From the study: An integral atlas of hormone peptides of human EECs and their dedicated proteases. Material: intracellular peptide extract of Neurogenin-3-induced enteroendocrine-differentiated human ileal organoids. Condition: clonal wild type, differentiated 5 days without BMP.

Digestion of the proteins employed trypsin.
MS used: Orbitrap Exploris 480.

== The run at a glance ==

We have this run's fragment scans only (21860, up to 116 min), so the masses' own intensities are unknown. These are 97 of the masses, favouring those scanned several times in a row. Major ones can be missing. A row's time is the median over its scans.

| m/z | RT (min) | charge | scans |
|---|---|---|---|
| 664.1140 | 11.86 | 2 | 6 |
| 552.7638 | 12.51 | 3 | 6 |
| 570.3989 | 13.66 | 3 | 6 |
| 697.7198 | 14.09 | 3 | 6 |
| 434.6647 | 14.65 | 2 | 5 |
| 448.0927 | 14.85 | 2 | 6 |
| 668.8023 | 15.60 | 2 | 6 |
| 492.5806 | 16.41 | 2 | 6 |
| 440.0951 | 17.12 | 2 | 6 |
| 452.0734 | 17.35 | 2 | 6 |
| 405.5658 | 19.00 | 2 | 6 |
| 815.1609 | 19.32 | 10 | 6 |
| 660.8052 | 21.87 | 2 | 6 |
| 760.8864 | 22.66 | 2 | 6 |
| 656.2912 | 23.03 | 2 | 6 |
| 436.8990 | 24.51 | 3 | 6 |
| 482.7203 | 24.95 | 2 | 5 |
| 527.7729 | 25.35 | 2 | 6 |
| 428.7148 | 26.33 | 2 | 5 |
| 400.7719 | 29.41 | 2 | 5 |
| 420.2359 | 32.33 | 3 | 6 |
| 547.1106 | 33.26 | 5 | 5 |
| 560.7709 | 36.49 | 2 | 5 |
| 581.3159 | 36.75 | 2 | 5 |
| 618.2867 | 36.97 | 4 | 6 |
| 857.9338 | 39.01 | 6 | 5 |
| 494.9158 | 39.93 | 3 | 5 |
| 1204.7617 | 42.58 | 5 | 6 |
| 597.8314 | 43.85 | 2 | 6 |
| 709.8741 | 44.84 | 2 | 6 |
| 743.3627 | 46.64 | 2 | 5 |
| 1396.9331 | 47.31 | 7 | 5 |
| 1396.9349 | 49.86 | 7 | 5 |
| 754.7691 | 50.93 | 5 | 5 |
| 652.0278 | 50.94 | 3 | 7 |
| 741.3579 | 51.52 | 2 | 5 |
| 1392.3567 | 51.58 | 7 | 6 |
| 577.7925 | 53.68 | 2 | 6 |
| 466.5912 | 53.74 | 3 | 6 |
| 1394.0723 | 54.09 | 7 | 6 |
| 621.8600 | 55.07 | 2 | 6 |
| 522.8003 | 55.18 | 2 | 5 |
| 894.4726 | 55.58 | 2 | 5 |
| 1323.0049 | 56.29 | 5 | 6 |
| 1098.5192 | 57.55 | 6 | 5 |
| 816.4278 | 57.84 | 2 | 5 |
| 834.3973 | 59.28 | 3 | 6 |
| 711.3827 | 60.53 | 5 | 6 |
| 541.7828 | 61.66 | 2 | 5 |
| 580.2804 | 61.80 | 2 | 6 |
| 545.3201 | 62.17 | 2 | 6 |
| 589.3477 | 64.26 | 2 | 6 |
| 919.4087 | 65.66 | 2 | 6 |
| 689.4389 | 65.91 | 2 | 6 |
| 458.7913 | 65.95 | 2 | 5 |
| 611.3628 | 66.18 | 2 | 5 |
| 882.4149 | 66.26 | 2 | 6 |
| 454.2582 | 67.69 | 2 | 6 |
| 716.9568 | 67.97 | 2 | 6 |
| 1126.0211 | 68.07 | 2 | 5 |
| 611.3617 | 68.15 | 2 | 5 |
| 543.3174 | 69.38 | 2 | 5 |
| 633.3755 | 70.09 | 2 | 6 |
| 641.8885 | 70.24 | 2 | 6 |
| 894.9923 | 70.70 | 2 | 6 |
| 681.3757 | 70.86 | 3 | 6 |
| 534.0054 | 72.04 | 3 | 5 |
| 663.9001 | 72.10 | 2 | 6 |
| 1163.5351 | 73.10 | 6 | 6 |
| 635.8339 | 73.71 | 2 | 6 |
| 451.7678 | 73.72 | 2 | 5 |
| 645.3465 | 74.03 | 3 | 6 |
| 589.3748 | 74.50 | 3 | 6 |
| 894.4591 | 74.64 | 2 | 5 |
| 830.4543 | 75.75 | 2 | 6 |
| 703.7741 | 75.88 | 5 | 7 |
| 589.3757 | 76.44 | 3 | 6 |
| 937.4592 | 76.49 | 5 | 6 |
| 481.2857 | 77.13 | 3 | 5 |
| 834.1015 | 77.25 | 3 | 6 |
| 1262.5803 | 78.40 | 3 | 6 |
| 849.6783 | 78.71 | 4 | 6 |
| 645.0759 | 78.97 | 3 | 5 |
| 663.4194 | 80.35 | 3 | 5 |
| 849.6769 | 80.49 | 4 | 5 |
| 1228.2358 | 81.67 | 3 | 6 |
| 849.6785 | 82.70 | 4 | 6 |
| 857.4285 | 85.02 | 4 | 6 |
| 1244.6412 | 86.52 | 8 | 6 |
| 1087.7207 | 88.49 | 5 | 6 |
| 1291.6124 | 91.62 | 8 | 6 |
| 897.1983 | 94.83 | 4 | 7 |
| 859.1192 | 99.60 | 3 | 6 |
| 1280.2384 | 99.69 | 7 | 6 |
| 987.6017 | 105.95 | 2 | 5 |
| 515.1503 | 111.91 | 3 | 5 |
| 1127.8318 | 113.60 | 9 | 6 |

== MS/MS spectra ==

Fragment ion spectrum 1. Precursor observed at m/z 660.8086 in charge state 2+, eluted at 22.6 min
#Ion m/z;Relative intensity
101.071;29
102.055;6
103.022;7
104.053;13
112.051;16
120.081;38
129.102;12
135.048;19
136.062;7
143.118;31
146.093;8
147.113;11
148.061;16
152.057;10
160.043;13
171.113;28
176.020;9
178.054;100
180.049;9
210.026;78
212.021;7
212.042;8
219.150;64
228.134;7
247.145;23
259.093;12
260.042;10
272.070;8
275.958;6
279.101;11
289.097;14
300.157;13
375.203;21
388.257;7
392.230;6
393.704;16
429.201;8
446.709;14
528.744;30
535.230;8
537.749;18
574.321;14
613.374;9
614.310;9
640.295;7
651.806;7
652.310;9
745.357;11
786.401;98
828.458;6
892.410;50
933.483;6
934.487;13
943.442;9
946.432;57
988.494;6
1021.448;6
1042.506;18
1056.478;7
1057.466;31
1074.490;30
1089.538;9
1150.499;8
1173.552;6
Call: FVQC[+57.0215]PDGELQK (prob. 0.90)
Source protein: RuvB-like 2 (RUVBL2, Q9Y230)
Interpreted peaks: 786.40 y7, 219.15 a2, 946.43 y8, 120.08 immonium F, 1057.47 y9-NH3, 528.74 y9-H2O 2+, 1074.49 y9, 101.07 immonium Q, 247.15 b2, 375.20 b3, 537.75 y9 2+, 393.70 y7 2+, 574.32 y5, 289.10 internal QC[+57.0215], 300.16 internal GEL, 129.10 y1-H2O, 147.11 y1, 652.31 parent-NH3 2+, 535.23 b4, 1056.48 y9-H2O, 651.81 parent-H2O 2+, 640.30 internal PDGELQ, 388.26 y3, 228.13 internal VQ, 102.06 immonium E, 1173.55 y10

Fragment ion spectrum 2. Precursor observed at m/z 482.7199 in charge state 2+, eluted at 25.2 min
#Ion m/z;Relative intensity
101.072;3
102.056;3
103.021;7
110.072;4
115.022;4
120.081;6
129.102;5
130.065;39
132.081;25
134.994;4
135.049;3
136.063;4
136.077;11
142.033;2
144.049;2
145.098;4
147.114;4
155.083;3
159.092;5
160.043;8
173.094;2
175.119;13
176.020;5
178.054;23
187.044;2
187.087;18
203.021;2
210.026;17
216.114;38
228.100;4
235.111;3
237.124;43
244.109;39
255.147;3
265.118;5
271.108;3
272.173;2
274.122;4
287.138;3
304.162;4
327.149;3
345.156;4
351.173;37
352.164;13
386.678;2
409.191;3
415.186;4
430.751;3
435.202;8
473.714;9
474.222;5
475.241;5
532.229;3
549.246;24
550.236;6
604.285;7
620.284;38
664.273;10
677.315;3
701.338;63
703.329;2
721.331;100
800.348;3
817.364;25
Call: GWTANMER (prob. 0.99)
Source protein: Heat shock protein HSP 90-beta (HSP90AB1, P08238) (or a close relative)
Interpreted peaks: 721.33 y6, 244.11 b2, 620.28 y5, 216.11 a2, 549.25 y4, 175.12 y1, 352.16 y6-H2O 2+, 473.71 parent-H2O 2+, 435.20 y3, 159.09 immonium W, 345.16 b3, 304.16 y2, 145.10 internal TA-CO, 155.08 internal TA-H2O, 327.15 b3-H2O, 102.06 immonium E, 287.14 y2-NH3, 173.09 internal TA

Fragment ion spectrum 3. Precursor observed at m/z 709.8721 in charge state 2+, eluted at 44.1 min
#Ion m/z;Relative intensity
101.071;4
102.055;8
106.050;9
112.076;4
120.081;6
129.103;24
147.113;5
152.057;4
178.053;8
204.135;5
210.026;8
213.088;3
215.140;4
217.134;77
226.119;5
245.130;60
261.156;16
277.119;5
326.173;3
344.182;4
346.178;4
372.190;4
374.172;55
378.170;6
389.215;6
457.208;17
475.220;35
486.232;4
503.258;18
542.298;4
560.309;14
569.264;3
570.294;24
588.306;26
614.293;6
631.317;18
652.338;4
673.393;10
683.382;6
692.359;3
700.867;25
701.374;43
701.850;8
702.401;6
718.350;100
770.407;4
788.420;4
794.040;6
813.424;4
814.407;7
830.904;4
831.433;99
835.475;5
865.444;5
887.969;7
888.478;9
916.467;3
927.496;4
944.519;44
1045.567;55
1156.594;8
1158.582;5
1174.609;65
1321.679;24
Call: PFETLLSQNQGGK (prob. 0.99)
Source protein: Glutathione S-transferase P (GSTP1, P09211)
Interpreted peaks: 718.35 y7, 831.43 y8, 217.13 a2, 1174.61 y11, 245.13 b2, 1045.57 y10, 374.17 b3, 944.52 y9, 475.22 b4, 588.31 b5, 700.87 parent-H2O 2+, 129.10 y1-H2O, 1321.68 y12, 570.29 b5-H2O, 503.26 y5, 631.32 y6, 457.21 b4-H2O, 261.16 y3, 560.31 a5, 1156.59 y11-H2O, 102.06 immonium E, 814.41 y8-NH3, 120.08 immonium F, 378.17 internal FET, 683.38 b6-H2O, 614.29 y6-NH3, 389.22 y4, 147.11 y1, 204.14 y2, 277.12 internal FE, 1158.58 b10, 813.42 y8-H2O, 652.34 y12-H2O 2+, 101.07 immonium Q, 344.18 internal ETL, 346.18 a3, 215.14 internal TL, 770.41 b7-H2O, 372.19 y4-NH3, 788.42 b7, 927.50 y9-NH3, 486.23 y5-NH3, 326.17 internal ETL-H2O

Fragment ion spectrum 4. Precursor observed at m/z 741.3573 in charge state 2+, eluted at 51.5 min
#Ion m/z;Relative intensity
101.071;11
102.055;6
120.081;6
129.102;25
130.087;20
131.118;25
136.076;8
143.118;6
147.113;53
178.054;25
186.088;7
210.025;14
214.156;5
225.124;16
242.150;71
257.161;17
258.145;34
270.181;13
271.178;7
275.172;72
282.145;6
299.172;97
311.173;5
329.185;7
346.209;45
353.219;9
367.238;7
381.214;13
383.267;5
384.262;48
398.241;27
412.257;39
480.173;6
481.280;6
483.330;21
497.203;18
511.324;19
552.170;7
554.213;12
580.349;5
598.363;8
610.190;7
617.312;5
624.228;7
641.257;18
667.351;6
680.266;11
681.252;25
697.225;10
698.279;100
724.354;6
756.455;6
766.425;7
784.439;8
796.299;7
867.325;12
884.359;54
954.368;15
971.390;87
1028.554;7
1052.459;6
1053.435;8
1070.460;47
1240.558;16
Call: LQGIVSWGSGC[+47.9847]AQK (prob. 0.90)
Source protein: Serine protease 1 (PRSS1, P00760, Bos taurus), a common contaminant
Interpreted peaks: 698.28 y7, 299.17 b3, 971.39 y9, 275.17 y2, 242.15 b2, 884.36 y8, 147.11 y1, 384.26 a4, 1070.46 y10, 346.21 y3, 412.26 b4, 258.15 y2-NH3, 398.24 internal QGIV, 681.25 y7-NH3, 129.10 y1-H2O, 483.33 a5, 130.09 y1-NH3, 511.32 b5, 641.26 y6, 497.20 y4, 257.16 y2-H2O, 225.12 b2-NH3, 1240.56 y12, 954.37 y9-NH3, 270.18 internal GIV, 867.33 y8-NH3, 101.07 immonium Q, 680.27 y7-H2O, 784.44 b7, 1053.44 y10-NH3, 598.36 b6, 329.19 y3-NH3, 186.09 internal QG, 624.23 y6-NH3, 766.43 b7-H2O, 271.18 a3, 282.15 b3-NH3, 480.17 y4-NH3, 580.35 b6-H2O, 214.16 a2

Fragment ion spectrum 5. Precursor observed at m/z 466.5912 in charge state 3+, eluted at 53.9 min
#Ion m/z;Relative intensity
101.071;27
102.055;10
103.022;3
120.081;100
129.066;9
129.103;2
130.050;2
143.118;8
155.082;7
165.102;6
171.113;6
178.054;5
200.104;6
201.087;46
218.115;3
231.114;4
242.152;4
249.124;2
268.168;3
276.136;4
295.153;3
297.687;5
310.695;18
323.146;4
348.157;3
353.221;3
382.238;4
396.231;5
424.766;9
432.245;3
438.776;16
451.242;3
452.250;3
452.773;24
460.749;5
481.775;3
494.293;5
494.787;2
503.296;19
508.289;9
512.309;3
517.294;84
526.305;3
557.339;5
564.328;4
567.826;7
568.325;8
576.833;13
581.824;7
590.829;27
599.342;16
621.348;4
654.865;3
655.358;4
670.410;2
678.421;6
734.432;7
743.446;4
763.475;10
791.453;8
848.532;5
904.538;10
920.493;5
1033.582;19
Call: AGGHKLGLGLEFQA (prob. 0.99)
Source protein: Non-selective voltage-gated ion channel VDAC1 (VDAC1, P21796)
Interpreted peaks: 120.08 immonium F, 517.29 b11 2+, 201.09 y2-NH3, 590.83 b12 2+, 101.07 a2, 452.77 b10 2+, 1033.58 b11, 102.06 immonium E, 904.54 b10, 508.29 b11-H2O 2+, 129.07 b2, 143.12 internal LG-CO, 791.45 b9, 734.43 b8, 581.82 b12-H2O 2+, 200.10 y2-H2O, 171.11 internal LG, 396.23 b9 2+, 323.15 b4, 564.33 b6, 276.14 internal FQ, 621.35 b7, 348.16 y3-NH3, 295.15 a4, 218.12 y2, 451.24 b5

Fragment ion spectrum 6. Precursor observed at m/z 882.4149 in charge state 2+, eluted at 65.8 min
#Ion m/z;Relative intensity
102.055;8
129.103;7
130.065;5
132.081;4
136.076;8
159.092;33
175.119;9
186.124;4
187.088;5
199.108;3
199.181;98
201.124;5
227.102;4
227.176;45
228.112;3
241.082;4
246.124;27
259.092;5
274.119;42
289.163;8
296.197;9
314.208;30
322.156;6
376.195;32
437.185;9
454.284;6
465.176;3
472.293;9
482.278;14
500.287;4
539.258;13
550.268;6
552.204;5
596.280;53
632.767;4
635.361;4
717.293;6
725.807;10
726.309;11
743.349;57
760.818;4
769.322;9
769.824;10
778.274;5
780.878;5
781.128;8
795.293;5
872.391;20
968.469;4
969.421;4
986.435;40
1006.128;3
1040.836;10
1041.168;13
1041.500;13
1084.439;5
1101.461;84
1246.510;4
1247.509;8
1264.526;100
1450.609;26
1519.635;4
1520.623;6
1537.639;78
Call: LISWYDNEFGYSNR (prob. 0.99)
Source protein: Glyceraldehyde-3-phosphate dehydrogenase (GAPDH, P04406)
Interpreted peaks: 1264.53 y10, 199.18 a2, 1101.46 y9, 1537.64 y12, 743.35 y6, 596.28 y5, 227.18 b2, 274.12 internal SW, 986.44 y8, 159.09 immonium W, 376.20 y3, 314.21 b3, 246.12 internal SW-CO, 1450.61 y11, 872.39 y7, 482.28 b4-H2O, 539.26 y4, 726.31 y11 2+ M+1, 725.81 y11 2+, 769.82 y12 2+ M+1, 769.32 y12 2+, 472.29 a4, 296.20 b3-H2O, 175.12 y1, 437.19 internal SWY, 289.16 y2, 102.06 immonium E, 136.08 immonium Y, 1247.51 y10-NH3, 717.29 y11-NH3 2+, 1520.62 y12-NH3, 550.27 internal ISWY, 1084.44 y9-NH3, 201.12 internal IS, 632.77 y10 2+, 1519.64 y12-H2O, 1246.51 y10-H2O, 500.29 b4, 465.18 internal WYD

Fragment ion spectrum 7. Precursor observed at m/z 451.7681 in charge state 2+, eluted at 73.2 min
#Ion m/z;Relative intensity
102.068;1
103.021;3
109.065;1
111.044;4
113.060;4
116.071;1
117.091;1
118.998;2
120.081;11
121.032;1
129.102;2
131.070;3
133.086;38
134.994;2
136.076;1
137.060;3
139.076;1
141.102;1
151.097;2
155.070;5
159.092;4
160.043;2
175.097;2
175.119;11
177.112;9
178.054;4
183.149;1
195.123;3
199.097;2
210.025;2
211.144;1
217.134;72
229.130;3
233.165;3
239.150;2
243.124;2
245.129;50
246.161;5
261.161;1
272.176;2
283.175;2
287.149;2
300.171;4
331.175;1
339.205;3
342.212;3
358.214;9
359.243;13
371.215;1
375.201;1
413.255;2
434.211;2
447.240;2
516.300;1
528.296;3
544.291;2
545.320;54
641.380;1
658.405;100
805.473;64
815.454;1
Call: PFLWLAR (prob. 0.99)
Source protein: GTP-binding nuclear protein Ran (RAN, P62826)
Interpreted peaks: 658.41 y5, 217.13 a2, 805.47 y6, 545.32 y4, 245.13 b2, 359.24 y3, 175.12 y1, 120.08 immonium F, 358.21 b3, 300.17 internal LW, 159.09 immonium W, 233.17 internal FL-CO, 342.21 y3-NH3, 229.13 y2-NH3, 528.30 y4-NH3, 544.29 b4, 272.18 internal LW-CO, 447.24 internal FLW, 413.26 internal LWL, 261.16 internal FL, 516.30 a4, 641.38 y5-NH3

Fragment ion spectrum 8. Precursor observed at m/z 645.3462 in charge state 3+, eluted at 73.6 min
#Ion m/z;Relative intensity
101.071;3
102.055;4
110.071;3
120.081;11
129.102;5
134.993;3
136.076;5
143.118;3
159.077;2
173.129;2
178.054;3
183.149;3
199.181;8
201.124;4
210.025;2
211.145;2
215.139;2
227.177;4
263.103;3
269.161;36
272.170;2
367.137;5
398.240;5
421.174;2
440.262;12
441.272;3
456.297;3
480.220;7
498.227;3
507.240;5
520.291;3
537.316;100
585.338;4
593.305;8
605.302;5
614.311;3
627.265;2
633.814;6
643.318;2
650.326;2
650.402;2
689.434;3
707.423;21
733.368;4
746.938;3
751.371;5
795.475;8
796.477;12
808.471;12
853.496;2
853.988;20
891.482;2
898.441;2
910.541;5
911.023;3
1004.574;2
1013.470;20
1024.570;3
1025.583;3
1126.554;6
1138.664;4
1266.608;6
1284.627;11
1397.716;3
Call: DNHLLGTFDLTGIPPAPR (prob. 0.99)
Source protein: Endoplasmic reticulum chaperone BiP (HSPA5, P11021)
Interpreted peaks: 537.32 y5, 269.16 y5 2+, 707.42 y7, 1013.47 b9, 440.26 y4, 808.47 y8, 1284.63 b12, 120.08 immonium F, 593.31 b5, 480.22 b4, 633.81 b12-H2O 2+, 1266.61 b12-H2O, 1126.55 b10, 605.30 b11-H2O 2+, 751.37 b7, 507.24 b9 2+, 367.14 b3, 733.37 b7-H2O, 520.29 y5-NH3, 1397.72 b13, 183.15 internal IP-CO, 110.07 immonium H, 614.31 b11 2+, 498.23 b9-H2O 2+, 263.10 internal FD, 215.14 internal LT, 272.17 y2, 898.44 b8, 211.15 internal IP, 159.08 internal GT, 421.17 internal GTFD, 650.40 y6, 650.33 b6
Further peaks fit a co-eluting peptide: LLDVDNRVVLPIEAPIR [z=3] - 227.18 b2, 441.27 b4, 456.30 y4, 585.34 y5, 795.48 y7

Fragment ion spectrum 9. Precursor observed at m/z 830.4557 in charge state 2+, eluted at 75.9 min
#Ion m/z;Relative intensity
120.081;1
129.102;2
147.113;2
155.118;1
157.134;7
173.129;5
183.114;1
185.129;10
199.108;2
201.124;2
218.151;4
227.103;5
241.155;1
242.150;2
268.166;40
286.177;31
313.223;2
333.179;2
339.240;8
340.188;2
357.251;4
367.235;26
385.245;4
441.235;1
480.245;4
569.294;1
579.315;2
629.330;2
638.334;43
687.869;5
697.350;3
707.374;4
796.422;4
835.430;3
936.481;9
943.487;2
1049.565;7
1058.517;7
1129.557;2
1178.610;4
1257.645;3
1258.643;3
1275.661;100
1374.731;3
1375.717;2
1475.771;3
Call: ALTVPELTQQVFDAK (prob. 0.99)
Source protein: Tubulin beta chain (TUBB, P07437)
Interpreted peaks: 1275.66 y11, 638.33 y11 2+, 268.17 b3-H2O, 286.18 b3, 367.24 b4-H2O, 185.13 b2, 936.48 y8, 157.13 a2, 1049.57 y9, 687.87 y12 2+, 227.10 internal PE, 1178.61 y10, 480.25 y4, 385.25 b4, 218.15 y2, 357.25 a4, 707.37 y6, 1475.77 y13, 835.43 y7, 1374.73 y12, 697.35 internal PELTQQ, 1258.64 y11-NH3, 1257.65 y11-H2O, 579.32 y5, 340.19 internal PEL, 129.10 y1-H2O, 629.33 y11-H2O 2+, 333.18 y3, 201.12 y2-NH3, 147.11 y1, 199.11 internal PE-CO, 569.29 internal PELTQ, 441.24 internal PELT, 120.08 immonium F

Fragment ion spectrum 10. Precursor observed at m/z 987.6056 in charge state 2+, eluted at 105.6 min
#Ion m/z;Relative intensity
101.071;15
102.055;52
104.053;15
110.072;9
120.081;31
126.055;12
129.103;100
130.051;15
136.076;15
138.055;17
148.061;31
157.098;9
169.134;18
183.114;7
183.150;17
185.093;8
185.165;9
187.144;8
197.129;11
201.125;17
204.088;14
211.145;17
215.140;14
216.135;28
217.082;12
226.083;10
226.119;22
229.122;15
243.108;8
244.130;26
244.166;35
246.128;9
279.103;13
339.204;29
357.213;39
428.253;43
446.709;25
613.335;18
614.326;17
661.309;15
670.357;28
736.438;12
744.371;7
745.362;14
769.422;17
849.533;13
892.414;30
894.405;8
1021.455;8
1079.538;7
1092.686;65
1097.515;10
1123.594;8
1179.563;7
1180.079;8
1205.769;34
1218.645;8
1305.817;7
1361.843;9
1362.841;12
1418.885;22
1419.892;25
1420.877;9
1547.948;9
Call: [+43.0058]-VTIAQGGVLPNIQAVLLPK (prob. 0.90)
Source protein: Histone H2AX (H2AX, P16104) (or a close relative)
Interpreted peaks: 129.10 y1-H2O, 1092.69 y10, 428.25 b4, 357.21 b3, 244.17 y2, 1205.77 y11, 339.20 b3-H2O, 216.14 a2, 670.36 b7, 244.13 b2, 1419.89 y14 M+1, 1418.89 y14, 226.12 b2-H2O, 613.34 b6, 769.42 b8, 101.07 immonium Q, 1362.84 y13 M+1, 1361.84 y13, 243.11 internal QGG

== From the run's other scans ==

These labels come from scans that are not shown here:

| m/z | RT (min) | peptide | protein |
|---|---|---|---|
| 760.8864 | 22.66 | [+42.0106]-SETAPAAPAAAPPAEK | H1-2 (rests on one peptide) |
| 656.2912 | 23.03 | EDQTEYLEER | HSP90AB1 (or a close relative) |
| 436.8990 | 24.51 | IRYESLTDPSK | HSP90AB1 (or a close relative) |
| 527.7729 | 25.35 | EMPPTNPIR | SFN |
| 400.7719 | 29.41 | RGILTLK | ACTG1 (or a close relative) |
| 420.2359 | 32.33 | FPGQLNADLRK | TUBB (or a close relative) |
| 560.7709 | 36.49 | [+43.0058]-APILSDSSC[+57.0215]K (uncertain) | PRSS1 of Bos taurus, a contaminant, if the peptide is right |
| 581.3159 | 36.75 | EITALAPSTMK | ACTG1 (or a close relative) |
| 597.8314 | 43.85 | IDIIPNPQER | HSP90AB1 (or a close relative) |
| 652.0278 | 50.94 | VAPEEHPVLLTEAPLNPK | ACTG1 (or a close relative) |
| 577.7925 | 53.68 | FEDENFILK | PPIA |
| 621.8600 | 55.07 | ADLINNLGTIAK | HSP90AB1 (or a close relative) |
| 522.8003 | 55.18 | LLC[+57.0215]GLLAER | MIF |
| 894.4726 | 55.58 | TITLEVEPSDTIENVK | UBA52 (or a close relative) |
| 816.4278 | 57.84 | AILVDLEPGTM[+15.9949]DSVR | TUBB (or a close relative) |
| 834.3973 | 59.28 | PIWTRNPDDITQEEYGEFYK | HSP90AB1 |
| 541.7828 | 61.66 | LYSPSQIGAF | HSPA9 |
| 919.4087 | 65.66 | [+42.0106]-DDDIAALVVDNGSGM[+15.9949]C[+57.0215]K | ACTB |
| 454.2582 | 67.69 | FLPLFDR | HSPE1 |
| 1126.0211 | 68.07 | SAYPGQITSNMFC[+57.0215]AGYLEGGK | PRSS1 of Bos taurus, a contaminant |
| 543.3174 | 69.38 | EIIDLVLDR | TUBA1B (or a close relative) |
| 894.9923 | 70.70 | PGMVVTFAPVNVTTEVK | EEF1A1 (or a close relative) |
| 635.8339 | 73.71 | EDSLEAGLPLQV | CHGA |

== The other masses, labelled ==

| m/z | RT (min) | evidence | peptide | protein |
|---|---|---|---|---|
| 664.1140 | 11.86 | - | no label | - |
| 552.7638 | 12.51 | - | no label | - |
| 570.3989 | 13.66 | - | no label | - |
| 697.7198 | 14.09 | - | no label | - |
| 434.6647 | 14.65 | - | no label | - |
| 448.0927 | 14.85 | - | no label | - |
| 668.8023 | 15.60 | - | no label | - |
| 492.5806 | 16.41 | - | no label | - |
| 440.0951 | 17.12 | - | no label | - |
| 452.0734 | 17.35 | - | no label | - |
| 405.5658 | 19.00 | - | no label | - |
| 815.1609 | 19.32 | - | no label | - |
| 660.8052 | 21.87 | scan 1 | FVQC[+57.0215]PDGELQK | RUVBL2 |
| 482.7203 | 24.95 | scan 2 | GWTANMER | HSP90AB1 (or a close relative) |
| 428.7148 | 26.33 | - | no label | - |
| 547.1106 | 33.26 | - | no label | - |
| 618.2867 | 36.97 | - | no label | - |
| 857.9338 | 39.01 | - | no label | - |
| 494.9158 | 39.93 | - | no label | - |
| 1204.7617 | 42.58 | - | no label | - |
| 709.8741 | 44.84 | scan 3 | PFETLLSQNQGGK | GSTP1 |
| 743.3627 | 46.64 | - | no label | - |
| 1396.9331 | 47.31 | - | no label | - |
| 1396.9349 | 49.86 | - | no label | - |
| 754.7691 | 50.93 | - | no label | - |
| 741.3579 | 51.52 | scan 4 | LQGIVSWGSGC[+47.9847]AQK | PRSS1 of Bos taurus, a contaminant |
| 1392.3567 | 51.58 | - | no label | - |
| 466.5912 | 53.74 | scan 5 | AGGHKLGLGLEFQA | VDAC1 |
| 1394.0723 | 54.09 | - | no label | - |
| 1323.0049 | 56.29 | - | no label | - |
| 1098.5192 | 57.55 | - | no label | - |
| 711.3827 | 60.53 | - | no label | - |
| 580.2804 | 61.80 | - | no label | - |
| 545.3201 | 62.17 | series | probably a PEG-type polymer or detergent, in a series 44.026 Da apart in neutral mass | - |
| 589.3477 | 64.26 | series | probably a PEG-type polymer or detergent, in a series 44.026 Da apart in neutral mass | - |
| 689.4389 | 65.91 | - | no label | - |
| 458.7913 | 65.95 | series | probably a PEG-type polymer or detergent, in a series 44.026 Da apart in neutral mass | - |
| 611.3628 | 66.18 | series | probably a PEG-type polymer or detergent, in a series 44.026 Da apart in neutral mass | - |
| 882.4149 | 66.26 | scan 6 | LISWYDNEFGYSNR | GAPDH |
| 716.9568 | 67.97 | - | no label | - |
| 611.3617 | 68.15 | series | probably a PEG-type polymer or detergent, in a series 44.026 Da apart in neutral mass | - |
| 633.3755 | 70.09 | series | probably a PEG-type polymer or detergent, in a series 44.026 Da apart in neutral mass | - |
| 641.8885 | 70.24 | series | probably a PEG-type polymer or detergent, in a series 44.026 Da apart in neutral mass | - |
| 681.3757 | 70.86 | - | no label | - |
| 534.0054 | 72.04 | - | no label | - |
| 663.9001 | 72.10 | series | probably a PEG-type polymer or detergent, in a series 44.026 Da apart in neutral mass | - |
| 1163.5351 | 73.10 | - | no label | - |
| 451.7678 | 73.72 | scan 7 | PFLWLAR | RAN |
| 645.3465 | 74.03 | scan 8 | DNHLLGTFDLTGIPPAPR | HSPA5 |
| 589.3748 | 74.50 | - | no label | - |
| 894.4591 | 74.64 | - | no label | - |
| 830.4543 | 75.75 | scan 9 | ALTVPELTQQVFDAK | TUBB |
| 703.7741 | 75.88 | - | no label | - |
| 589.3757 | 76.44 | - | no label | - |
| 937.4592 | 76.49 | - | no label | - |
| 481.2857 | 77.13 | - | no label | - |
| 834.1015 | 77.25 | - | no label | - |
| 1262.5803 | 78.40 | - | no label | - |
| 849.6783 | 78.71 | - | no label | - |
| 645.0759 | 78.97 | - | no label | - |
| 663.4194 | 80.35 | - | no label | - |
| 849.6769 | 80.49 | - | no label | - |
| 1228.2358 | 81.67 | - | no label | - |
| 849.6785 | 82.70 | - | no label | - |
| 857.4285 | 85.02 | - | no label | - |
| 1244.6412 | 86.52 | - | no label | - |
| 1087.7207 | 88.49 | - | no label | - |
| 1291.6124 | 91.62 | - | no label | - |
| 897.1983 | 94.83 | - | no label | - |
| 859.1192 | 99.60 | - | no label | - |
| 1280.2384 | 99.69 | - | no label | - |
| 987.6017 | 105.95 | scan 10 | [+43.0058]-VTIAQGGVLPNIQAVLLPK | H2AX (or a close relative) |
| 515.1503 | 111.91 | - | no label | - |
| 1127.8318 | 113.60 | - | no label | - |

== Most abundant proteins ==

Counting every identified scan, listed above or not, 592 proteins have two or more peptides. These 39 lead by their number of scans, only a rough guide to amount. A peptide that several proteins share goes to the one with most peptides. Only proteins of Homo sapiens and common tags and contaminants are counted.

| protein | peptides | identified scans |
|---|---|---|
| Heat shock protein HSP 90-beta (HSP90AB1, P08238) | 60 | 238 |
| Actin, cytoplasmic 2 (ACTG1, P63261) | 57 | 179 |
| Tubulin beta chain (TUBB, P07437) | 33 | 133 |
| Serine protease 1 (PRSS1, P00760, Bos taurus), a common contaminant | 22 | 132 |
| Elongation factor 1-alpha 1 (EEF1A1, P68104) (or a close relative) | 30 | 119 |
| Heat shock cognate 71 kDa protein (HSPA8, P11142) | 32 | 97 |
| Tubulin alpha-1B chain (TUBA1B, P68363) (or a close relative) | 29 | 93 |
| Alpha-enolase (ENO1, P06733) | 31 | 80 |
| Glyceraldehyde-3-phosphate dehydrogenase (GAPDH, P04406) | 29 | 79 |
| Elongation factor 2 (EEF2, P13639) | 35 | 78 |
| Pyruvate kinase PKM (PKM, P14618) | 32 | 77 |
| Alpha-actinin-1 (ACTN1, P12814) | 38 | 75 |
| Fatty acid synthase (FASN, P49327) | 51 | 74 |
| Filamin-A (FLNA, P21333) | 50 | 61 |
| Epidermal growth factor receptor (EGFR, P00533) | 34 | 57 |
| Endoplasmin (HSP90B1, P14625) | 31 | 55 |
| Annexin A2 (ANXA2, P07355) | 27 | 55 |
| Myosin-9 (MYH9, P35579) | 40 | 53 |
| L-lactate dehydrogenase A chain (LDHA, P00338) | 21 | 53 |
| Keratin, type II cytoskeletal 8 (KRT8, P05787) | 31 | 52 |
| Keratin, type I cytoskeletal 18 (KRT18, P05783) | 30 | 52 |
| Heat shock protein HSP 90-alpha (HSP90AA1, P07900) | 21 | 52 |
| Peptidyl-prolyl cis-trans isomerase A (PPIA, P62937) | 12 | 51 |
| Chromogranin-A (CHGA, P10645) | 23 | 50 |
| Heat shock 70 kDa protein 1A (HSPA1A, P0DMV8) | 22 | 44 |
| Peroxiredoxin-1 (PRDX1, Q06830) | 15 | 44 |
| Fructose-bisphosphate aldolase A (ALDOA, P04075) | 21 | 42 |
| 60 kDa heat shock protein, mitochondrial (HSPD1, P10809) | 21 | 41 |
| Endoplasmic reticulum chaperone BiP (HSPA5, P11021) | 19 | 41 |
| 14-3-3 protein sigma (SFN, P31947) | 15 | 41 |
| Ezrin (EZR, P15311) | 22 | 40 |
| Protein disulfide-isomerase (P4HB, P07237) | 20 | 38 |
| Nucleoside diphosphate kinase B (NME2, P22392) | 13 | 37 |
| Protein disulfide-isomerase A3 (PDIA3, P30101) | 22 | 36 |
| Keratin, type II cytoskeletal 7 (KRT7, P08729) | 22 | 35 |
| Glutathione S-transferase P (GSTP1, P09211) | 14 | 35 |
| Phosphoglycerate kinase 1 (PGK1, P00558) | 17 | 33 |
| Plastin-2 (LCP1, P13796) | 19 | 32 |
| Annexin A1 (ANXA1, P04083) | 18 | 32 |

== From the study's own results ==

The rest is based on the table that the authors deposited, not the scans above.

**Endogenous intracellular peptidome of a wild-type human ileal organoid clone differentiated to enteroendocrine cells without BMP [1-369 of 739]**

Organoids grown from human ileal stem cells carry a doxycycline-inducible Neurogenin-3 transgene, which drives them towards enteroendocrine cells, the gut's hormone-secreting cells. This wild-type clone was differentiated for five days with Noggin present and no added BMP, a setting that favours crypt-like hormone profiles. Naturally occurring peptides were extracted without enzymatic digestion, so each protein's value reflects the endogenous peptides derived from it, such as processed prohormone fragments, and not the amount of intact protein.

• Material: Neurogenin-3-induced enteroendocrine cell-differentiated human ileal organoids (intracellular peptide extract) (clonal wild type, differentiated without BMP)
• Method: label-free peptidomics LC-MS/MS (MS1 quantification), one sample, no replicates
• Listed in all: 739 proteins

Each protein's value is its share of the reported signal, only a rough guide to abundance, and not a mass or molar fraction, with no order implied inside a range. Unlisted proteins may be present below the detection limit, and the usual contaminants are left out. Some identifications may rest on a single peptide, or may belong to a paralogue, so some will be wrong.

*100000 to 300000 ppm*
gene,accession,protein
CHGA,P10645,Chromogranin-A

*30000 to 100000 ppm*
gene_name,protein_id,name
ACTG1,P63261,"Actin, cytoplasmic 2"
HSP90AB1,A0A024RD80,"Heat shock protein 90kDa alpha (Cytosolic), class B member 1, isoform CRA_a"
TMSB10,P63313,Thymosin beta-10
TMSB4X,P62328,Thymosin beta-4

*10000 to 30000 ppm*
gene,accession,name
CTSB,P07858,Cathepsin B
EEF1A1,Q6IPT9,Elongation factor 1-alpha
HEL-S-162eP,V9HVZ4,Glyceraldehyde-3-phosphate dehydrogenase
HSPA8,P11142,Heat shock cognate 71 kDa protein
KRT8,P05787,"Keratin, type II cytoskeletal 8"
PKM,P14618,Pyruvate kinase PKM
PPIA,P62937,Peptidyl-prolyl cis-trans isomerase A
TFF3,Q07654,Trefoil factor 3
TUBA1B,P68363,Tubulin alpha-1B chain
TUBB,P07437,Tubulin beta chain

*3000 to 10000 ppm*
gene,protein_id,protein_name
A0A384NPQ2,A0A384NPQ2,Epididymis secretory sperm binding protein
A8K556,A8K556,cDNA FLJ78217
ACTB,P60709,"Actin, cytoplasmic 1"
ANXA2,P07355,Annexin A2
B2R6J2,B2R6J2,"cDNA, FLJ92973, highly similar to Homo sapiens villin 2 (ezrin) (VIL2), mRNA"
CALM3,P0DP25,Calmodulin-3
CHGB,P05060,Secretogranin-1
EEF2,P13639,Elongation factor 2
EL52,K9JA46,Epididymis luminal secretory protein 52
EPS8L1,Q8TE68,Epidermal growth factor receptor kinase substrate 8-like protein 1
GRN,P28799,Progranulin
hCG_1773630,Q5TBU5,HCG1773630
HEL-S-15,V9HWI5,"Cofilin, non-muscle isoform"
HEL-S-17,A0A024R4F1,2-phospho-D-glycerate hydro-lyase
HEL-S-68p,V9HWF4,Phosphoglycerate kinase
HEL-S-87p,V9HWN7,Fructose-bisphosphate aldolase
HIST1H2AC,A0A024R017,Histone H2A
HIST1H2BK,A0A024RCL8,Histone H2B
HSPD1,P10809,"60 kDa heat shock protein, mitochondrial"
KRT18,A0A024RAY2,"Keratin 18, isoform CRA_a"
LDHA,P00338,L-lactate dehydrogenase A chain
MDH2,Q75MT9,Malate dehydrogenase
MIF,P14174,Macrophage migration inhibitory factor
MUC6,A0A0G2JNJ8,Mucin-6
PCSK1N,Q9UHG2,ProSAAS
PTMAP7,Q53S24,"Prothymosin, alpha"
RUVBL2,Q9Y230,RuvB-like 2
S100A6,P06703,Protein S100-A6
SCG5,P05408,Neuroendocrine protein 7B2
SST,P61278,Somatostatin
YWHAZ,D0PNI1,Epididymis luminal protein 4

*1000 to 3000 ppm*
id,accession,description
A0A384NL58,A0A384NL58,Heterogeneous nuclear ribonucleoproteins A2/B1
A8K335,A8K335,Folate gamma-glutamyl hydrolase
ACTC1,P68032,"Actin, alpha cardiac muscle 1"
ACTN4,A0A0S2Z3G9,Actinin alpha 4 isoform 1
AGR2,Q4JM46,AGR2
AHCY,P23526,Adenosylhomocysteinase
ANXA1,P04083,Annexin A1
B3KSI4,B3KSI4,"cDNA FLJ36348 fis, clone THYMU2007025, highly similar to TRANSKETOLASE"
B3KTS5,B3KTS5,Voltage-dependent anion-selective channel protein 1
B3KX11,B3KX11,T-complex protein 1 subunit gamma
B4DUI5,B4DUI5,Triosephosphate isomerase
B4E0K9,B4E0K9,Alpha-mannosidase
B7Z4V2,B7Z4V2,75 kDa glucose-regulated protein
B7Z5H9,B7Z5H9,Acid beta-galactosidase
CCT2,F8VQ14,CCT-beta
CCT8,Q7Z759,CCT-theta
CDC42EP5,Q6NZY7,Cdc42 effector protein 5
CLTC,A0A087WVQ6,Clathrin heavy chain
CTSD,P07339,Cathepsin D
DNASE2,K7ENE5,Deoxyribonuclease II
E9PNW4,E9PNW4,CD59 glycoprotein
EEF1D,P29692,Elongation factor 1-delta
EEF1G,Q53YD7,Elongation factor 1-gamma
EPFP1,Q9UNM1,"10 kDa heat shock protein, mitochondrial"
EPS8,Q12929,Epidermal growth factor receptor kinase substrate 8
GPI,P06744,Glucose-6-phosphate isomerase
H1-2,P16403,Histone H1.2
HEL-S-123m,V9HW26,ATP synthase subunit alpha
HEL-S-125m,V9HWP2,Epididymis luminal protein 35
HEL-S-128m,V9HWC7,Epididymis secretory sperm binding protein Li 128m
HEL-S-22,V9HWE9,GST class-pi
HEL-S-269,V9HVY3,Protein disulfide-isomerase
HEL-S-271,V9HW31,ATP synthase subunit beta
HEL-S-44,V9HWC9,Superoxide dismutase
HEL-S-67p,V9HWC2,Maillard deglycase
HEL-S-94n,V9HW72,Epididymis secretory sperm binding protein
HEL112,B2RDW1,40S ribosomal protein S27a
HEL136,V9HWG8,Epididymis luminal protein 136
HIST1H4J,B2R4R0,Histone H4
HNRNPD,D6RAF8,Heterogeneous nuclear ribonucleoprotein D0
HNRNPM,A0A087X0X3,Heterogeneous nuclear ribonucleoprotein M
HNRPK,A0A024R228,Heterogeneous nuclear ribonucleoprotein K
HSPA1A,P0DMV8,Heat shock 70 kDa protein 1A
HSPA5,P11021,Endoplasmic reticulum chaperone BiP
LDHB,P07195,L-lactate dehydrogenase B chain
MAP4,E7EVA0,Microtubule-associated protein
MLN,P12872,Promotilin
MUC1,P15941,Mucin-1
MUC13,Q9H3R2,Mucin-13
MYH9,A0A024R1N1,"Myosin, heavy polypeptide 9, non-muscle, isoform CRA_a"
NME1-NME2,Q32Q12,Nucleoside diphosphate kinase
NONO,A0A0S2Z4Z9,Non-POU domain containing octamer-binding isoform 1
NPM1,A0A0S2Z491,Nucleophosmin
OLFM4,A0A024QZ95,"Olfactomedin 4, isoform CRA_a"
P4HB,P07237,Protein disulfide-isomerase
PCBP1,Q15365,Poly(rC)-binding protein 1
PFN1,P07737,Profilin-1
PGAM1,Q6FHU2,Phosphoglycerate mutase
PGDH3,Q9UMY2,3-phosphoglycerate dehydrogenase
PLEC,Q15149,Plectin
PPGB,Q59EV6,Carboxypeptidase
RACK1,P63244,Small ribosomal subunit protein RACK1
RAN,B5MDF5,GTP-binding nuclear protein Ran
RPLP0,P05388,Large ribosomal subunit protein uL10
RPLP1,A0A024R608,"Ribosomal protein, large, P1, isoform CRA_a"
RPLP2,P05387,Large ribosomal subunit protein P2
RPS2,P15880,Small ribosomal subunit protein uS5
RPS6,A2A3R5,40S ribosomal protein S6
RPSA,C9J9K3,40S ribosomal protein SA
SDCBP,A0A024R7Z5,"Syndecan binding protein (Syntenin), isoform CRA_c"
SFN,P31947,14-3-3 protein sigma
SPINK1,P00995,Serine protease inhibitor Kazal-type 1
TLN1,Q9Y490,Talin-1
TXN,H9ZYJ2,Thioredoxin
VCP,P55072,Transitional endoplasmic reticulum ATPase

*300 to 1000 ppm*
gene_or_accession,accession,protein_name
A0A384MQX1,A0A384MQX1,Epididymis secretory sperm binding protein
A0A384MTL2,A0A384MTL2,Transgelin
A0A384NPU5,A0A384NPU5,Protein disulfide-isomerase A6
A8K3C3,A8K3C3,T-complex protein 1 subunit delta
ABCF2,L0R4T3,Histone H2B
B2R4C1,B2R4C1,60S ribosomal protein L31
B2R4K7,B2R4K7,60S ribosomal protein L6
B2R959,B2R959,"cDNA, FLJ94229, highly similar to Homo sapiens heterogeneous nuclear ribonucleoprotein L (HNRPL),mRNA"
B2R9K8,B2R9K8,"cDNA, FLJ94440, highly similar to Homo sapiens chaperonin containing TCP1, subunit 6A (zeta 1)(CCT6A), mRNA"
B2R9U2,B2R9U2,Peptidylprolyl isomerase
B2RDN9,B2RDN9,ATP-dependent DNA helicase 2 subunit 1
B3KQ05,B3KQ05,"cDNA FLJ32558 fis, clone SPLEN1000143, highly similar to High mobility group protein B1"
B3KQS3,B3KQS3,"cDNA PSEC0114 fis, clone NT2RP2006543, highly similar to DI-N-ACETYLCHITOBIASE"
B4DJC8,B4DJC8,"cDNA FLJ51215, highly similar to ADP-ribosylation factor 1"
B4DJQ5,B4DJQ5,Glucosidase 2 subunit beta
B4DL86,B4DL86,"6-phosphogluconate dehydrogenase, decarboxylating"
B4DLR3,B4DLR3,"cDNA FLJ54020, highly similar to Heterogeneous nuclear ribonucleoprotein U"
B4DMB1,B4DMB1,"cDNA FLJ53358, highly similar to Heterogeneous nuclear ribonucleoprotein R"
B4DVI2,B4DVI2,Folate gamma-glutamyl hydrolase
B4DVY2,B4DVY2,"cDNA FLJ54184, highly similar to Tropomyosin alpha-4 chain"
B4E0H6,B4E0H6,"cDNA FLJ52584, highly similar to Heat shock 70 kDa protein 4"
B4E0R6,B4E0R6,"cDNA FLJ54573, highly similar to Importin beta-3"
B7Z5V6,B7Z5V6,"cDNA FLJ57046, highly similar to Lysosomal alpha-glucosidase"
B7Z754,B7Z754,Alpha-mannosidase
CANX,P27824,Calnexin
CHD4,Q14839,Chromodomain-helicase-DNA-binding protein 4
CLIC1,Q5SRT3,Chloride intracellular channel protein
CNN3,Q15417,Calponin-3
COX5B,Q6FHM4,Cytochrome c oxidase polypeptide Vb
CSTB,Q76LA1,CSTB protein
CTNNA1,P35221,Catenin alpha-1
DDAH1,B2R644,Dimethylargininase
DDX39B,Q13838,Spliceosome RNA helicase DDX39B
DKFZp564A2282,Q9NSM5,26S proteasome non-ATPase regulatory subunit 2
DPP7,Q9UHL4,Dipeptidyl peptidase 2
DYNC1H1,Q14204,Cytoplasmic dynein 1 heavy chain 1
EFHD2,A0A024QZ77,"EF-hand domain family, member D2, isoform CRA_a"
EIF2S2,Q6IBR8,"Eukaryotic translation initiation factor 2, subunit 2 beta, 38kDa"
EIF4A3,I3L3H2,RNA helicase
EIF5A,P63241,Eukaryotic translation initiation factor 5A-1
EPB41L2,E9PHY5,Band 4.1-like protein 2
EPS8L2,Q9H6S3,Epidermal growth factor receptor kinase substrate 8-like protein 2
EPS8L3,Q8TE67,Epidermal growth factor receptor kinase substrate 8-like protein 3
EWSR1,A0A0D9SFL3,RNA-binding protein EWS
FER,Q6PEJ9,FER protein
FLNB,A0A024R321,"Filamin B, beta (Actin binding protein 278), isoform CRA_a"
FXYD3,S4R3M2,FXYD domain-containing ion transport regulator
G3BP,Q6FI03,G3BP protein
GCG,P01275,Pro-glucagon
GPRC5C,J9JIE0,G-protein-coupled receptor family C group 5 member C
H1-5,P16401,Histone H1.5
H3BNC9,H3BNC9,40S ribosomal protein S17
hCG_1994130,B2R4W8,40S ribosomal protein S15a
HEL-S-1,V9HWD6,Epididymis secretory protein Li 1
HEL-S-102,V9HW43,Heat shock 27 kDa protein
HEL-S-164nA,V9HWJ0,Epididymis secretory sperm binding protein Li 164nA
HEL-S-2a,V9HW12,Epididymis secretory sperm binding protein Li 2a
HEL-S-32,V9HWF2,Malate dehydrogenase
HEL-S-39,V9HWC6,Peptidyl-prolyl cis-trans isomerase
HEL-S-43,V9HWH9,Protein S100
HEL-S-55,V9HW35,Peroxiredoxin-5
HNRNPA1,P09651,Heterogeneous nuclear ribonucleoprotein A1
HNRNPC,P07910,Heterogeneous nuclear ribonucleoproteins C1/C2
HNRNPH1,P31943,Heterogeneous nuclear ribonucleoprotein H
IGFBP3,P17936,Insulin-like growth factor-binding protein 3
KIAA0324,O60382,KIAA0324
LFNG,Q8NES3,"Beta-1,3-N-acetylglucosaminyltransferase lunatic fringe"
LGALS4,Q6FHZ4,Galectin
MAN1A1,P33908,"Mannosyl-oligosaccharide 1,2-alpha-mannosidase IA"
MATR3,P43243,Matrin-3
MYH14,Q7Z406,Myosin-14
NACA,F8VZJ2,Nascent polypeptide-associated complex subunit alpha
NAP1L1,F8W0J6,Nucleosome assembly protein 1-like 1
NPW,Q8N729,Neuropeptide W
PA2G4,A0A024RB85,"Proliferation-associated 2G4, 38kDa, isoform CRA_a"
PAICS,E9PBS1,AIR carboxylase
PCBP2,H3BRU6,Poly(rC)-binding protein 2
PDCD6IP,Q8WUM4,Programmed cell death 6-interacting protein
PDIA4,A0A499FI48,Protein disulfide-isomerase
PIGR,P01833,Polymeric immunoglobulin receptor
PM20D2,Q8IYS1,Xaa-Arg dipeptidase
PPT1,A0A286YFF7,Palmitoyl-protein hydrolase 1
PSMC1,Q53XL8,"Proteasome (Prosome, macropain) 26S subunit, ATPase, 1"
PSMD11,O00231,26S proteasome non-ATPase regulatory subunit 11
PSME1,Q6FHU3,PSME1 protein
PTBP1,A0A0U1RRM4,Polypyrimidine tract-binding protein 1
Q53G74,Q53G74,60S ribosomal protein L4
Q5U0A0,Q5U0A0,Proteasome subunit alpha type
Q9BSK3,Q9BSK3,RanGAP1_C domain-containing protein
RAB1B,E9PLD0,Ras-related protein Rab-1B
RARRES1,P49788,Retinoic acid receptor responder protein 1
RNH1,A0A024RC87,Ribonuclease inhibitor
RPL11,P62913,Large ribosomal subunit protein uL5
RPL12,P30050,Large ribosomal subunit protein uL11
RPL5,A2RUM7,Ribosomal protein L5
RPL7,A0A024R814,"Ribosomal protein L7, isoform CRA_a"
RPL7A,P62424,Large ribosomal subunit protein eL8
RPS12,P25398,Small ribosomal subunit protein eS12
RPS14,P62263,Small ribosomal subunit protein uS11
RPS16,P62249,Small ribosomal subunit protein uS9
RPS18,P62269,Small ribosomal subunit protein uS13
RPS19,B0ZBD0,40S ribosomal protein S19
RPS20,E5RIP1,40S ribosomal protein S20
RPS21,P63220,Small ribosomal subunit protein eS21
RPS25,P62851,Small ribosomal subunit protein eS25
RPS3,E9PL09,40S ribosomal protein S3
RPS3A,D6RAT0,40S ribosomal protein S3a
RPS4X,Q96IR1,RPS4X protein
RPS5,M0QZN2,40S ribosomal protein S5
RPS7,P62081,Small ribosomal subunit protein eS7
RPS9,A5D904,RPS9 protein
SARG,Q9BW04,Specifically androgen-regulated gene protein
SCG2,P13521,Secretogranin-2
SERPINB1,P30740,Leukocyte elastase inhibitor
SERPINB6,A0A087X1N8,Serpin B6
SFPQ,P23246,"Splicing factor, proline- and glutamine-rich"
SLC25A5,Q6NVC0,ADP/ATP translocase
SNRNP200,A0A494C1A5,U5 small nuclear ribonucleoprotein 200 kDa helicase
SRSF3,A0A087X2D0,Serine/arginine-rich-splicing factor 3
TMC4,A0A0G2JMP8,Transmembrane channel-like protein
TMPO,G5E972,"Lamina-associated polypeptide 2, isoforms beta/gamma"
TMPRSS2,O15393,Transmembrane protease serine 2
TNPO1,A0A024RAM0,"Transportin 1, isoform CRA_a"
TPM3,A0A0S2Z4I4,Tropomyosin 3 isoform 3
TRIM28,Q13263,Transcription intermediary factor 1-beta
TUBB4B,P68371,Tubulin beta-4B chain
U2AF2,B5BU25,U2 snRNP auxiliary factor large subunit
UBE1,A0A024R1A3,Ubiquitin-activating enzyme E1
VASP,A0A024R0V4,Vasodilator-stimulated phosphoprotein isoform 1
VGF,O15240,Neurosecretory protein VGF
VSTM4,Q8IW00,V-set and transmembrane domain-containing protein 4
XRCC5,P13010,X-ray repair cross-complementing protein 5
YBX1,P67809,Y-box-binding protein 1

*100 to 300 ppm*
id,accession,protein
A0A384MTY2,A0A384MTY2,Epididymis secretory sperm binding protein
A0A384P5U2,A0A384P5U2,Epididymis secretory sperm binding protein
A8K3T2,A8K3T2,Occludin
A8K4Y7,A8K4Y7,Histone H3
ACLY,K7ESG8,ATP-citrate synthase
ADAM10,A0AV88,Disintegrin and metalloproteinase domain-containing protein 10
AHSA1,H0YJU2,Activator of 90 kDa heat shock protein ATPase homolog 1
ANXA3,P12429,Annexin A3
APEX1,Q5TZP7,DNA-(apurinic or apyrimidinic site) endonuclease
ARHGDIA,J3KRE2,Rho GDP-dissociation inhibitor 1
B2M,P61769,Beta-2-microglobulin
B2R6D0,B2R6D0,26S proteasome non-ATPase regulatory subunit 1
B2R6K4,B2R6K4,"cDNA, FLJ92996, highly similar to Homo sapiens guanine nucleotide binding protein (G protein), beta polypeptide 1 (GNB1), mRNA"
B3KPV9,B3KPV9,Brain-specific angiogenesis inhibitor 1-associated protein 2
B3KQS1,B3KQS1,"cDNA PSEC0102 fis, clone NT2RP2003127, highly similar to Prominin-1"
B3KS49,B3KS49,Actin-depolymerizing factor
B4DE78,B4DE78,"cDNA FLJ52141, highly similar to 14-3-3 protein gamma"
B4DFG4,B4DFG4,"cDNA FLJ58801, highly similar to Interleukin enhancer-binding factor 3"
B4DKP1,B4DKP1,"cDNA FLJ53017, moderately similar to Prostasin"
B4DLF0,B4DLF0,"cDNA FLJ50795, highly similar to Cadherin-3"
B4DN87,B4DN87,Collagen-binding protein
B4DR70,B4DR70,"cDNA FLJ58049, highly similar to RNA-binding protein FUS"
B4DVA8,B4DVA8,"cDNA FLJ53459, highly similar to Cadherin-17"
B4DXC9,B4DXC9,IST1 homolog
B4E0E1,B4E0E1,Poly [ADP-ribose] polymerase
B7Z8Z6,B7Z8Z6,DNA replication licensing factor MCM2
BAIAP2L1,Q9UHR4,BAR/IMD domain-containing adapter protein 2-like 1
BASP1,P80723,Brain acid soluble protein 1
C3,P01024,Complement C3
CACNA2D1,Q9UIU0,Dihydropyridine receptor alpha 2 subunit
CAPN1,E9PIA9,Calpain-1 catalytic subunit
CAPNS1,K7ES78,Calpain small subunit 1
CD2AP,Q9Y5K6,CD2-associated protein
CDV3,Q9UKY7,Protein CDV3 homolog
CHCHD2,Q9Y6H1,Coiled-coil-helix-coiled-coil-helix domain-containing protein 2
CHMP2A,M0R1T5,Charged multivesicular body protein 2a
COPB2,P35606,Coatomer subunit beta'
DEFB108A,A8MXU0,Putative beta-defensin 108A
DIP2B,Q9P265,Disco-interacting protein 2 homolog B
DKFZp686P17171,Q63HR1,Uncharacterized protein DKFZp686P17171
DPEP1,Q6I9V1,Dipeptidase
DSG2,Q14126,Desmoglein-2
EIF2S3,P41091,Eukaryotic translation initiation factor 2 subunit 3
EIF3A,Q24JU4,Eukaryotic translation initiation factor 3 subunit A
EIF3F,B4DMT5,Eukaryotic translation initiation factor 3 subunit F
EIF3L,B3KPB9,Eukaryotic translation initiation factor 3 subunit L
EIF3S9,Q86UM1,Uncharacterized protein EIF3S9
EMS1,Q76MU0,Cortactin
ERP29,P30040,Endoplasmic reticulum resident protein 29
F6KPG5,F6KPG5,Albumin
FAU,P62861,Ubiquitin-like FUBI-ribosomal protein eS30 fusion protein
GARS1,P41250,Glycine--tRNA ligase
GAST,P01350,Gastrin
GDI2,V9GYJ7,Rab GDP dissociation inhibitor
H6WCP5,H6WCP5,Glutamyl-tRNA synthetase
HEL-S-100,V9HW39,Epididymis secretory protein Li 100
HEL-S-112,V9HW92,Epididymis secretory protein Li 112
HEL71,V9HWC1,Epididymis luminal protein 71
HLA-A,P04439,"HLA class I histocompatibility antigen, A alpha chain"
HNRNPAB,D6R9P3,Heterogeneous nuclear ribonucleoprotein A/B
HNRPA3,A0A384NL63,Epididymis secretory sperm binding protein
HNRPF,A0A024R7T3,"Heterogeneous nuclear ribonucleoprotein F, isoform CRA_a"
HTT,P42858,Huntingtin
IGF2,P01344,Insulin-like growth factor 2
ILF2,B4DY09,Interleukin enhancer-binding factor 2
IMMT,Q05DN3,MICOS complex subunit MIC60
LAMA1,P25391,Laminin subunit alpha-1
LASP1,A0A024R1S8,LIM and SH3 domain protein 1
LRBA,A0A494C0R9,Lipopolysaccharide-responsive and beige-like anchor protein
LSR,S4R3V8,Lipolysis-stimulated lipoprotein receptor
LY6E,D3DWJ1,"Lymphocyte antigen 6 complex, locus E, isoform CRA_a"
MARCKSL1,P49006,MARCKS-related protein
MBD5,A1L0W4,CDC37 protein
MSLN,Q13421,Mesothelin
MVB12A,E9PQA6,Multivesicular body subunit 12A
MYL12B,O14950,Myosin regulatory light chain 12B
NBL1,A0A087WTY6,Neuroblastoma suppressor of tumorigenicity 1
NOP58,F8WED0,Nucleolar protein 58
NPC2,G3V2V8,Epididymal secretory protein E1
NQO1,H3BNV2,NAD(P)H dehydrogenase [quinone] 1
NUP153,A0A024QZW7,"Nucleoporin 153kDa, isoform CRA_a"
PABPN1,Q86U42,Polyadenylate-binding protein 2
PC4,Q6IBA2,Activated RNA polymerase II transcriptional coactivator p15
PCSK1,A1L3V6,Neuroendocrine convertase 1
PEBP1,P30086,Phosphatidylethanolamine-binding protein 1
PHB2,J3KPX7,Prohibitin
PLD3,M0R3G9,5'-3' exonuclease PLD3
PLSCR1,Q8WVK1,PLSCR1 protein
PPA1,Q5SQT6,Inorganic diphosphatase
PSMA4,H0YLS6,Proteasome subunit alpha type
PSME2,H0YM70,Proteasome activator complex subunit 2
Q15203,Q15203,Prothymosin alpha
Q59GM9,Q59GM9,"Alpha-1,4 glucan phosphorylase"
Q9HB74,Q9HB74,PNAS-102
QSOX1,O00391,Sulfhydryl oxidase 1
RAB11A,B4DQU5,Ras-related protein Rab-11A
RPL9,Q53Z07,60S ribosomal protein L9
RPS13,P62277,Small ribosomal subunit protein uS15
RPS27,P42677,Small ribosomal subunit protein eS27
RPS28,B2R4R9,40S ribosomal protein S28
S100A10,Q6FGE5,Calpactin I light chain
SET,A0A024R895,"SET translocation (Myeloid leukemia-associated), isoform CRA_b"
SLC12A2,G3XAL9,"Solute carrier family 12 (Sodium/potassium/chloride transporters), member 2, isoform CRA_a"
SNRP116,Q8IXJ3,Small nuclear ribonucleoprotein component
SORD,H0YKB3,Sorbitol dehydrogenase
SRSF1,J3QQV5,Serine/arginine-rich-splicing factor 1
TGFBI,D6RBX4,Transforming growth factor-beta-induced protein ig-h3
TMC5,F5GYU8,Transmembrane channel-like protein
TMSB15B,P0CG35,Thymosin beta-15B
TPD52,P55327,Tumor protein D52
UBE2N,F8VZ29,Ubiquitin-conjugating enzyme E2 N
VIL1,B4DV78,Villin-1
WIZ,A0A2R8YFV2,Protein Wiz
YWHAE,I3L0W5,14-3-3 protein epsilon
YWHAQ,Q53RR5,Uncharacterized protein YWHAQ

Secretory-granule proteins rank high: chromogranin A is at the top, and secretogranin-1, somatostatin, neuroendocrine protein 7B2 and proSAAS also appear, consistent with a culture enriched for enteroendocrine cells. Thymosin beta-4 and beta-10, small peptides that are naturally abundant, rank just behind chromogranin A, and trefoil factor 3 and mucin-6 point to some mucus-secreting cells. The values are each protein's share of the total peptide signal in the sample, not absolute amounts. Because they come from endogenous peptides, the ranks depend on how much each precursor is cleaved and not only on how much of it is present.